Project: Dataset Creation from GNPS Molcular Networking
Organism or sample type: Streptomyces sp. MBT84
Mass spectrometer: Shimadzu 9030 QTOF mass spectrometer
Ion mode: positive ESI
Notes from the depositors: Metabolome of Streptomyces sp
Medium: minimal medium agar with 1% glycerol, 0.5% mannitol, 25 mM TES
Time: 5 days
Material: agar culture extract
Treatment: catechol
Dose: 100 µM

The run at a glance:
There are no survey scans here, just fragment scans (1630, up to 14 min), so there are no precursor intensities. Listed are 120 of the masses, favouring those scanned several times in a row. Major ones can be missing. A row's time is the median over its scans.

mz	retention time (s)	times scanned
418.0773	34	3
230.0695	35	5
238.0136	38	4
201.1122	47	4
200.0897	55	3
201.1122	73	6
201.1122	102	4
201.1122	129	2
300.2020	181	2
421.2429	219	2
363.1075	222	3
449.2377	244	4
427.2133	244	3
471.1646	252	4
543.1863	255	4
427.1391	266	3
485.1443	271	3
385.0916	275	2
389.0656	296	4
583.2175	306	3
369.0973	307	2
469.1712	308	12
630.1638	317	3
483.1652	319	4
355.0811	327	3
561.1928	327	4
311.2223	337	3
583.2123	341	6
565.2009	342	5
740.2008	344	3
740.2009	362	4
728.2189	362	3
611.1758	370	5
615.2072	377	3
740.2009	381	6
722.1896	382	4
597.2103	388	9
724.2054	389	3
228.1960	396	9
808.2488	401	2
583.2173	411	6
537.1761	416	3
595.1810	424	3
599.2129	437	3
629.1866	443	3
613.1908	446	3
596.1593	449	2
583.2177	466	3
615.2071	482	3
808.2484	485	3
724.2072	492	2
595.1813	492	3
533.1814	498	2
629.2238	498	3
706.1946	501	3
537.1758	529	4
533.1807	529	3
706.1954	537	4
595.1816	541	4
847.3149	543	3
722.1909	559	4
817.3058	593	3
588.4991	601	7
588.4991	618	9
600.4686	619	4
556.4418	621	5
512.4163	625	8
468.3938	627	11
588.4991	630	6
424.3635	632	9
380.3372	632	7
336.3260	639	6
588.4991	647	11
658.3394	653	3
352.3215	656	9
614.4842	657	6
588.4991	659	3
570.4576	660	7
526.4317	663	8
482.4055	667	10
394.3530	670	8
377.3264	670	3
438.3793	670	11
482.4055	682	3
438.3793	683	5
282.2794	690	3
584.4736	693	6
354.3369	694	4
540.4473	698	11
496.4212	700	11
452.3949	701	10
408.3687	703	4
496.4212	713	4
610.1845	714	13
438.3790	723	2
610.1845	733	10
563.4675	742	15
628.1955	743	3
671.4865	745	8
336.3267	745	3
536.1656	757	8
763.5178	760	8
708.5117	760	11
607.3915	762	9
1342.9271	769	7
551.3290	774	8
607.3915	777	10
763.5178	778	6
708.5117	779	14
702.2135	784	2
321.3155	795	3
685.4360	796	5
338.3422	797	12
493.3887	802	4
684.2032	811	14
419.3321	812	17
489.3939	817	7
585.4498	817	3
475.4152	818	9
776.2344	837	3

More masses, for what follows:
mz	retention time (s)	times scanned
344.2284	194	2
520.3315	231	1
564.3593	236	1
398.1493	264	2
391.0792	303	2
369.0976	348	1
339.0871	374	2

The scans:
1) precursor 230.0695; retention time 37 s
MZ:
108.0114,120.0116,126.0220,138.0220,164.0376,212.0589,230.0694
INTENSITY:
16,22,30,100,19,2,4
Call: [M+H]+ of TES (C6H15NO6S); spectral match. O=S(=O)(O)CCNC(CO)(CO)CO.
Peaks: 108.0114 C2H6NO2S+ | 120.0116 C3H6NO2S+ | 126.0220 C2H8NO3S+ | 138.0220 C3H8NO3S+ (C3H8O3 lost) | 164.0376 C5H10NO3S+ | 212.0589 C6H14NO5S+ (H2O lost) | 230.0694 precursor

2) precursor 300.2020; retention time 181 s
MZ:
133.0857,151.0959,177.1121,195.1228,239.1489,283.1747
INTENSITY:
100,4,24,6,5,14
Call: Best structure, with high confidence: Hexaethylene glycol, OCCOCCOCCOCCOCCOCCO (C12H26O7, [M+NH4]+). Confidence 0.99. Likely class: Organooxygen compounds.
Possible structures for C12H26O7 [M+NH4]+ (probability): Hexaethylene glycol, OCCOCCOCCOCCOCCOCCO 0.99 | not listed 0.01
Peaks: 133.0857 C6H13O3+ (*CCOCCOCCO) | 195.1228 C8H19O5+ (*OCCOCCOCCOCCO) | 239.1489 C10H23O6+ (*OCCOCCOCCOCCOCCO) | 283.1747 C12H27O7+ (NH3 lost)

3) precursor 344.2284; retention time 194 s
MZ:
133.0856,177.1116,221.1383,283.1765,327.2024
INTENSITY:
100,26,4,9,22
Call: Best structure, with high confidence: heptaethylene glycol, OCCOCCOCCOCCOCCOCCOCCO (C14H30O8, [M+NH4]+). Confidence 0.99.
Possible structures for C14H30O8 [M+NH4]+ (probability): heptaethylene glycol, OCCOCCOCCOCCOCCOCCOCCO 0.99 | not listed 0.01
Peaks: 133.0856 C6H13O3+ (*CCOCCOCCO) | 177.1116 C8H17O4+ (*CCOCCOCCOCCO) | 327.2024 C14H31O8+ (NH3 lost)

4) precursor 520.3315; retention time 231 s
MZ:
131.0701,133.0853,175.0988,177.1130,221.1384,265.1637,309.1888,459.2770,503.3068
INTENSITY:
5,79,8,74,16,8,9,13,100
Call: Likely undecaethylene glycol, OCCOCCOCCOCCOCCOCCOCCOCCOCCOCCOCCO (C22H46O12, [M+NH4]+). Confidence 0.82. Likely class: Organooxygen compounds.
Possible structures for C22H46O12 [M+NH4]+ (probability): undecaethylene glycol, OCCOCCOCCOCCOCCOCCOCCOCCOCCOCCOCCO 0.82 | not listed 0.18
Peaks: 131.0701 C6H11O3+ | 133.0853 C6H13O3+ (*CCOCCOCCO) | 221.1384 C10H21O5+ (*CCOCCOCCOCCOCCO) | 265.1637 C12H25O6+ (*CCOCCOCCOCCOCCOCCO) | 503.3068 C22H47O12+ (NH3 lost)

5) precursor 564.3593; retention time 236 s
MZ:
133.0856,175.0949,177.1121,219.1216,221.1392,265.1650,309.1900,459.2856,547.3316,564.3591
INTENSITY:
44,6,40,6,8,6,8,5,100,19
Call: Likely dodecaethylene glycol, OCCOCCOCCOCCOCCOCCOCCOCCOCCOCCOCCOCCO (C24H50O13, [M+NH4]+). Confidence 0.79.
Possible structures for C24H50O13 [M+NH4]+ (probability): dodecaethylene glycol, OCCOCCOCCOCCOCCOCCOCCOCCOCCOCCOCCOCCO 0.79 | not listed 0.21
Peaks: 133.0856 C6H13O3+ (*CCOCCOCCO) | 177.1121 C8H17O4+ (*CCOCCOCCOCCO) | 219.1216 C10H19O5+ | 265.1650 C12H25O6+ (*CCOCCOCCOCCOCCOCCO) | 309.1900 C14H29O7+ (*CCOCCOCCOCCOCCOCCOCCO) | 547.3316 C24H51O13+ (NH3 lost) | 564.3591 precursor

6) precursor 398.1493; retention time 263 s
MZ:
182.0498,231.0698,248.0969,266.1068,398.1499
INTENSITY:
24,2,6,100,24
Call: Likely 2-Methylthioribosyl-trans-zeatin, CSc1nc(NCC=C(C)CO)c2ncn(C3OC(CO)C(O)C3O)c2n1 (C16H23N5O5S, [M+H]+). Confidence 0.71.
Possible structures for C16H23N5O5S [M+H]+ (probability): 2-Methylthioribosyl-trans-zeatin, CSc1nc(NCC=C(C)CO)c2ncn(C3OC(CO)C(O)C3O)c2n1 0.71 | not listed 0.29
Peaks: 182.0498 C6H8N5S+ | 248.0969 C11H14N5S+ | 266.1068 C11H16N5OS+ (*n1cnc2c(NCC=C(C)CO)nc(SC)nc21) | 398.1499 precursor

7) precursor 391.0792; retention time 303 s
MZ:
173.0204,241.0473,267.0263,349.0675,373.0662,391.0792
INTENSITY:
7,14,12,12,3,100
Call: Putatively 2-({2-[(2,4-dihydroxy-6-methylphenyl)carbonyl]-3-hydroxyphenyl}methyl)-6-hydroxy-4H-pyran-4-one (C20H16O7, [M+Na]+): c1(O)cc(O)cc(C)c1C(=O)c1c(O)cccc1Cc1cc(O)cc(=O)o1.
Peaks: 173.0204 C8H6NaO3+ | 241.0473 C12H10NaO4+ | 267.0263 C13H8NaO5+ | 349.0675 C18H14NaO6+ (C2H2O lost) | 391.0792 precursor

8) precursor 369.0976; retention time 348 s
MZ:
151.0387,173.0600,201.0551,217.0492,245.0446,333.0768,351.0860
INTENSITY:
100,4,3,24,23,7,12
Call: Tentatively Cc1cc(O)cc(O)c1C(=O)c1c(O)cccc1Cc1cc(O)cc(=O)o1 or a related isomer (C20H16O7, [M+H]+). Confidence 0.61.
Possible structures for C20H16O7 [M+H]+ (probability): Cc1cc(O)cc(O)c1C(=O)c1c(O)cccc1Cc1cc(O)cc(=O)o1 0.13 | Cc1cc(O)cc(O)c1C(=O)c1c(O)cc(O)cc1Cc1cc(=O)cco1 0.04 | not listed 0.83
Peaks: 151.0387 C8H7O3+ | 217.0492 C12H9O4+ | 245.0446 C13H9O5+ | 333.0768 C20H13O5+ (2 H2O lost) | 351.0860 C20H15O6+ (H2O lost)

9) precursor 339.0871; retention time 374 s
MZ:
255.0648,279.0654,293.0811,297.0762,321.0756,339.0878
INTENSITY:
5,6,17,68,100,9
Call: Rabelomycin, C19H14O6, [M+H]+, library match (level 2). SMILES CC1(O)CC(=O)c2c(cc(O)c3c2C(=O)c2cccc(O)c2C3=O)C1.
Peaks: 255.0648 C15H11O4+ (C4H4O2 lost) | 279.0654 C17H11O4+ (C2H4O2 lost) | 293.0811 C18H13O4+ (CH2O2 lost) | 297.0762 C17H13O5+ (C2H2O lost) | 321.0756 C19H13O5+ (H2O lost) | 339.0878 precursor

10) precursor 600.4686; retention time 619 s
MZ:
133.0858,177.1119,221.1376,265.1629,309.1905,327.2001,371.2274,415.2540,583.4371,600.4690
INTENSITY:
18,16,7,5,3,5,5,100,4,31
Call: [M+NH4]+ of C30H62O10; probably Polidocanol, CCCCCCCCCCCCOCCOCCOCCOCCOCCOCCOCCOCCOCCO or a near isomer. Confidence 0.85.
Peaks: 133.0858 C6H13O3+ | 177.1119 C8H17O4+ | 221.1376 C10H21O5+ | 327.2001 C14H31O8+ | 371.2274 C16H35O9+ | 415.2540 C18H39O10+ | 600.4690 precursor

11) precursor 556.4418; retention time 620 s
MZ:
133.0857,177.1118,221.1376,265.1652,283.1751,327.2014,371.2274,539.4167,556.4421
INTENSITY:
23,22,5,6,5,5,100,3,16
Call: [M+NH4]+ of C28H58O9; probably Octaethylene glycol monododecyl ether, CCCCCCCCCCCCOCCOCCOCCOCCOCCOCCOCCOCCO or a near isomer. Confidence 0.71.
Peaks: 133.0857 C6H13O3+ | 177.1118 C8H17O4+ | 221.1376 C10H21O5+ | 265.1652 C12H25O6+ | 283.1751 C12H27O7+ | 327.2014 C14H31O8+ | 371.2274 C16H35O9+ | 556.4421 precursor

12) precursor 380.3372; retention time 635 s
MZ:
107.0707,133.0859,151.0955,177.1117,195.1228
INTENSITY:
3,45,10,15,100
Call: Tentatively 3,6,9,12-Tetraoxatetracosan-1-ol, CCCCCCCCCCCCOCCOCCOCCOCCO or a related isomer (C20H42O5, [M+NH4]+). Confidence 0.57.
Peaks: 151.0955 C6H15O4+ | 195.1228 C8H19O5+

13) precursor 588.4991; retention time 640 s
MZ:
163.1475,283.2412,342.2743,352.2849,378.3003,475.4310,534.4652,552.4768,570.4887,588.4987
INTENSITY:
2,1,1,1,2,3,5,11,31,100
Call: C37H66NO4+; most likely C37H65NO4 as [M+H]+. No structure assigned. Confidence 0.96.
Possible structures for C37H65NO4 [M+H]+ (probability): CC(=O)NCC(O)C(O)C(O)CCC(C)C1CCC2(C)C1CCC1(C)C2CCC2C3(C)CCCC(C)(C)C3CCC21C (in silico) 0.21 | not listed 0.79
Peaks: 163.1475 C12H19+ | 352.2849 C21H38NO3+ | 378.3003 C23H40NO3+ | 475.4310 C35H55+ | 534.4652 C37H60NO+ (3 H2O lost) | 552.4768 C37H62NO2+ (2 H2O lost) | 570.4887 C37H64NO3+ (H2O lost) | 588.4987 precursor

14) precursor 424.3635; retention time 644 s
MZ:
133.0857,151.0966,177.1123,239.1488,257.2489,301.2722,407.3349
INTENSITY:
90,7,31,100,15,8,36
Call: [M+NH4]+ of C22H46O6; probably Laureth-5, CCCCCCCCCCCCOCCOCCOCCOCCOCCO or a near isomer. Confidence 0.79. Likely class: Organooxygen compounds.
Peaks: 151.0966 C6H15O4+ | 239.1488 C10H23O6+ | 407.3349 C22H47O6+ (NH3 lost)

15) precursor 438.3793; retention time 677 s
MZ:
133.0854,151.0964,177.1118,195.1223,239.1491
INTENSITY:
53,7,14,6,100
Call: C23H52NO6+; most likely C23H48O6 as [M+NH4]+. No structure assigned. Confidence 0.98.
Possible structures for C23H48O6 [M+NH4]+ (probability): CCCCCCCCCCCC(C)OCCOCCOCCOCCOCCO (in silico) 0.14 | 2-[2-[2-[2-(2-tridecoxyethoxy)ethoxy]ethoxy]ethoxy]ethanol, CCCCCCCCCCCCCOCCOCCOCCOCCOCCO 0.10 | not listed 0.76
Peaks: 151.0964 C6H15O4+ | 195.1223 C8H19O5+ | 239.1491 C10H23O6+

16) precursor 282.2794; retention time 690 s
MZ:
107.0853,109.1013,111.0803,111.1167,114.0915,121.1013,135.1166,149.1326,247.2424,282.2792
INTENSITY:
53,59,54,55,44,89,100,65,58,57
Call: Tentatively the lipid FA 18:1 amide (C18H35NO, [M+H]+). Confidence 0.50.
Peaks: 107.0853 C8H11+ | 109.1013 C8H13+ | 111.0803 C7H11O+ | 111.1167 C8H15+ | 114.0915 C6H12NO+ | 121.1013 C9H13+ | 135.1166 C10H15+ | 149.1326 C11H17+ | 247.2424 C18H31+ (H2O + NH3 lost) | 282.2792 precursor

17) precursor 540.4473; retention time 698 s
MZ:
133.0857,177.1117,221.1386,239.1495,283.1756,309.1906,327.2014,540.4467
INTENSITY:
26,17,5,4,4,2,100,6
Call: C28H62NO8+; most likely C28H58O8 as [M+NH4]+. No structure assigned. Confidence 0.87.
Possible structures for C28H58O8 [M+NH4]+ (probability): CCCCCCCCCCCCCCOCCOCCOCCOCCOCCOCCOCCO 0.26 | CCCCCCCCCCCCC(C)OCCOCCOCCOCCOCCOCCOCCO (in silico) 0.06 | not listed 0.68
Peaks: 239.1495 C10H23O6+ | 283.1756 C12H27O7+ | 327.2014 C14H31O8+ | 540.4467 precursor

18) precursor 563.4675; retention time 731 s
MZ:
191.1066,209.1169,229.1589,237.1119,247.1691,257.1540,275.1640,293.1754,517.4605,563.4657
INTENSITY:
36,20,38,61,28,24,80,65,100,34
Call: C35H63O5+; most likely C35H62O5 as [M+H]+. No structure assigned. Confidence 0.87.
Peaks: 191.1066 C12H15O2+ | 209.1169 C12H17O3+ | 229.1589 C16H21O+ | 237.1119 C13H17O4+ | 247.1691 C16H23O2+ | 257.1540 C17H21O2+ | 275.1640 C17H23O3+ | 293.1754 C17H25O4+ | 517.4605 C34H61O3+ (CH2O2 lost) | 563.4657 precursor

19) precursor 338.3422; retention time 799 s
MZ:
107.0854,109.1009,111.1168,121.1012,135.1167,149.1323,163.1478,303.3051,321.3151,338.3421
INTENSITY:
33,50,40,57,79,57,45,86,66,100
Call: FA 22:1 amide, C22H43NO, [M+H]+ (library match). Double-bond position and branching are not determined.
Peaks: 109.1009 C8H13+ | 111.1168 C8H15+ | 121.1012 C9H13+ | 135.1167 C10H15+ | 149.1323 C11H17+ | 163.1478 C12H19+ | 303.3051 C22H39+ (H2O + NH3 lost) | 321.3151 C22H41O+ (NH3 lost) | 338.3421 precursor

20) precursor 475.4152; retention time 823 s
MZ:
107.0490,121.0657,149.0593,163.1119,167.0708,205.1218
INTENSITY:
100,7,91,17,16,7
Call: [M+H]+ of C31H54O3; probably octadecyl 3-(3-tert-butyl-4-hydroxyphenyl)propanoate, CCCCCCCCCCCCCCCCCCOC(=O)CCc1ccc(O)c(C(C)(C)C)c1 or a near isomer. Confidence 0.71.
Peaks: 107.0490 C7H7O+ | 121.0657 C8H9O+ | 149.0593 C9H9O2+ | 163.1119 C11H15O+ | 167.0708 C9H11O3+ | 205.1218 C13H17O2+

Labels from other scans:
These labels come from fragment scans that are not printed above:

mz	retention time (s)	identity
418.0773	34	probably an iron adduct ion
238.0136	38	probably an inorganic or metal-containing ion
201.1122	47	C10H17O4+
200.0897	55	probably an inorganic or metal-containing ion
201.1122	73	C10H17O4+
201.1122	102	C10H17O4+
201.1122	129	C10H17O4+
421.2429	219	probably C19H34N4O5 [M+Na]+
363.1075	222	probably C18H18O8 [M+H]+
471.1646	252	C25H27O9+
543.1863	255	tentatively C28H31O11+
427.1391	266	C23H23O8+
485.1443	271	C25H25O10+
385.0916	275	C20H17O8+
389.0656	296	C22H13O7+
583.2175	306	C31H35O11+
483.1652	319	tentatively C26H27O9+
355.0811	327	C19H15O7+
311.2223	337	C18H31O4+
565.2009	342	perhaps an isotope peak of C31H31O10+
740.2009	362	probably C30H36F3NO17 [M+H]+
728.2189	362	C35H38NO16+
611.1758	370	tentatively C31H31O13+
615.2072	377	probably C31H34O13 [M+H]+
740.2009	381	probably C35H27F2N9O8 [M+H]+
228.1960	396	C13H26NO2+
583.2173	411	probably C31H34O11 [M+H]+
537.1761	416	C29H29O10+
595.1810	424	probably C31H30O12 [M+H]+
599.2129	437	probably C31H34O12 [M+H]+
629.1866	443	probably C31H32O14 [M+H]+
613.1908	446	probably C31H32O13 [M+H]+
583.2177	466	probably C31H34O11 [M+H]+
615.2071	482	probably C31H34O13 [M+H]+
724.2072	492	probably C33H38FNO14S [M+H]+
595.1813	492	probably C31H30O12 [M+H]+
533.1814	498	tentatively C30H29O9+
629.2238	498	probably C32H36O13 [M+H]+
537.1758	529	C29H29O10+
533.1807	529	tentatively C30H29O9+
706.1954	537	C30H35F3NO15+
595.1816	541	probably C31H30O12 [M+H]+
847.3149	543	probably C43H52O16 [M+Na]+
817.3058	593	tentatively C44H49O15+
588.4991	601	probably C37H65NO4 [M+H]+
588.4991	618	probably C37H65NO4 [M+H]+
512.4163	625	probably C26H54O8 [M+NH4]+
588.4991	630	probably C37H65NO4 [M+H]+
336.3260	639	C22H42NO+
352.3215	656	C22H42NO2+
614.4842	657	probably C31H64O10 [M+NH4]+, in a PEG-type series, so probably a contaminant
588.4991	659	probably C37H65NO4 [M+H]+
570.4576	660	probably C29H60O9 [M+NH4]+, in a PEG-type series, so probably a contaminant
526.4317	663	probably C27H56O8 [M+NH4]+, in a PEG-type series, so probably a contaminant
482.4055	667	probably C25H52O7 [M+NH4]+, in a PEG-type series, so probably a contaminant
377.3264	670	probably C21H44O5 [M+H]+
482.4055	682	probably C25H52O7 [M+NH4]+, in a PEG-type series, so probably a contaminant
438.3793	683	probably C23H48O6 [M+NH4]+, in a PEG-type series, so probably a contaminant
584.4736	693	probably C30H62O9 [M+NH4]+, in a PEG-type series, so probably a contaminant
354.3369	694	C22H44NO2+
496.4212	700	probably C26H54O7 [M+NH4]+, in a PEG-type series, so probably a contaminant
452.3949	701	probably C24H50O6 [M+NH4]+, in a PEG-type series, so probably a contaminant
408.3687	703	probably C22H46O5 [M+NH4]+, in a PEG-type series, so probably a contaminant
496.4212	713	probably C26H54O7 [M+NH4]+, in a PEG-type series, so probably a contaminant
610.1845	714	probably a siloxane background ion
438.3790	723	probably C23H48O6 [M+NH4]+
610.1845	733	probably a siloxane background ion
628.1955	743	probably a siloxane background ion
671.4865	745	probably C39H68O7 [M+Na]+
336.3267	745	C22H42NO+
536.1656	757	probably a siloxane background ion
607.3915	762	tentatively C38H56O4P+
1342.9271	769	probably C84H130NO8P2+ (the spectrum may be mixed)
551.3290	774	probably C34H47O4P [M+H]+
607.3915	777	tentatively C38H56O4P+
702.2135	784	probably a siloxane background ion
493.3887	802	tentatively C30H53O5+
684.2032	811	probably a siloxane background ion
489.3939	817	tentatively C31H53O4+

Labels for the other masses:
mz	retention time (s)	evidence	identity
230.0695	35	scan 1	putatively TES, C6H15NO6S [M+H]+, usually a lab contaminant
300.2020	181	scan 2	Hexaethylene glycol, C12H26O7 [M+NH4]+, usually a lab contaminant
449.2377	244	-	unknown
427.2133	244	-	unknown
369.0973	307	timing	probably [M+H]+ of the molecule that gives 391.0792 (C20H16O7)
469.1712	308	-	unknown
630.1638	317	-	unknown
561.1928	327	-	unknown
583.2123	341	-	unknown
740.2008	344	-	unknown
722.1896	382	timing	probably [M+H-H2O]+ of the molecule that gives 740.2009 (C35H27F2N9O8)
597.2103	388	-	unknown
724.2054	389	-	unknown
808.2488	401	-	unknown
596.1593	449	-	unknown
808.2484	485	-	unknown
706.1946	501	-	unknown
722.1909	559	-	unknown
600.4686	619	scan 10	likely Polidocanol or an isomer, C30H62O10 [M+NH4]+, usually a lab contaminant
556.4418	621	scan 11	likely Octaethylene glycol monododecyl ether or an isomer, C28H58O9 [M+NH4]+, usually a lab contaminant
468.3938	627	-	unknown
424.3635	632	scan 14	likely Laureth-5 or an isomer, C22H46O6 [M+NH4]+, usually a lab contaminant
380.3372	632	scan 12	tentatively 3,6,9,12-Tetraoxatetracosan-1-ol or an isomer, C20H42O5 [M+NH4]+, usually a lab contaminant
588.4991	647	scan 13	probably C37H65NO4 [M+H]+
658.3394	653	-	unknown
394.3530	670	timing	probably [M+NH4]+ of the molecule that gives 377.3264 (C21H44O5)
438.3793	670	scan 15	probably C23H48O6 [M+NH4]+, in a PEG-type series, so probably a contaminant
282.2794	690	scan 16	tentatively FA 18:1 amide, C18H35NO [M+H]+, usually a lab contaminant
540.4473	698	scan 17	probably C28H58O8 [M+NH4]+, in a PEG-type series, so probably a contaminant
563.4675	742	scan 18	probably C35H62O5 [M+H]+
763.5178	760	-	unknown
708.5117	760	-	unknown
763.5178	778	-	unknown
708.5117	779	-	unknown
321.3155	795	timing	probably [M+H-NH3]+ of the molecule that gives 338.3422 (putatively FA 22:1 amide), usually a lab contaminant
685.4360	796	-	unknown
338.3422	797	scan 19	putatively FA 22:1 amide, C22H43NO [M+H]+, usually a lab contaminant
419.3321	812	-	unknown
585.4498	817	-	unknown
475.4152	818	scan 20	likely octadecyl 3-(3-tert-butyl-4-hydroxyphenyl)propanoate or an isomer, C31H54O3 [M+H]+, usually a lab contaminant
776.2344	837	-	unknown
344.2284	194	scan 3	heptaethylene glycol, C14H30O8 [M+NH4]+, usually a lab contaminant
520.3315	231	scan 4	likely undecaethylene glycol, C22H46O12 [M+NH4]+, usually a lab contaminant
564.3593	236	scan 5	likely dodecaethylene glycol, C24H50O13 [M+NH4]+, usually a lab contaminant
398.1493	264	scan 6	likely 2-Methylthioribosyl-trans-zeatin, C16H23N5O5S [M+H]+
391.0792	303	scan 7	putatively 2-({2-[(2,4-dihydroxy-6-methylphenyl)carbonyl]-3-hydroxyphenyl}methyl)-6-hydroxy-4H-pyran-4-one, C20H16O7 [M+Na]+
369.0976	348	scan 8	tentatively Cc1cc(O)cc(O)c1C(=O)c1c(O)cccc1Cc1cc(O)cc(=O)o1 or an isomer, C20H16O7 [M+H]+
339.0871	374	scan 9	putatively Rabelomycin, C19H14O6 [M+H]+

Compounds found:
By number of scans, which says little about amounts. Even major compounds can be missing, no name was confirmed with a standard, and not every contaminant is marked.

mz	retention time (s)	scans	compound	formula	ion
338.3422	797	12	putatively FA 22:1 amide, usually a lab contaminant	C22H43NO	[M+H]+
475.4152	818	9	likely octadecyl 3-(3-tert-butyl-4-hydroxyphenyl)propanoate or an isomer, usually a lab contaminant	C31H54O3	[M+H]+
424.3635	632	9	likely Laureth-5 or an isomer, usually a lab contaminant	C22H46O6	[M+NH4]+
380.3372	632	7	tentatively 3,6,9,12-Tetraoxatetracosan-1-ol or an isomer, usually a lab contaminant	C20H42O5	[M+NH4]+
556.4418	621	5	likely Octaethylene glycol monododecyl ether or an isomer, usually a lab contaminant	C28H58O9	[M+NH4]+
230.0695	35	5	putatively TES, usually a lab contaminant	C6H15NO6S	[M+H]+
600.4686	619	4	likely Polidocanol or an isomer, usually a lab contaminant	C30H62O10	[M+NH4]+
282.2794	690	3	tentatively FA 18:1 amide, usually a lab contaminant	C18H35NO	[M+H]+
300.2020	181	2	Hexaethylene glycol, usually a lab contaminant	C12H26O7	[M+NH4]+
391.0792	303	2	putatively 2-({2-[(2,4-dihydroxy-6-methylphenyl)carbonyl]-3-hydroxyphenyl}methyl)-6-hydroxy-4H-pyran-4-one	C20H16O7	[M+Na]+
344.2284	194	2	heptaethylene glycol, usually a lab contaminant	C14H30O8	[M+NH4]+
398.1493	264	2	likely 2-Methylthioribosyl-trans-zeatin	C16H23N5O5S	[M+H]+
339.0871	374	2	putatively Rabelomycin	C19H14O6	[M+H]+
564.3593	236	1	likely dodecaethylene glycol, usually a lab contaminant	C24H50O13	[M+NH4]+
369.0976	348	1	tentatively Cc1cc(O)cc(O)c1C(=O)c1c(O)cccc1Cc1cc(O)cc(=O)o1 or an isomer	C20H16O7	[M+H]+
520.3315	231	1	likely undecaethylene glycol, usually a lab contaminant	C22H46O12	[M+NH4]+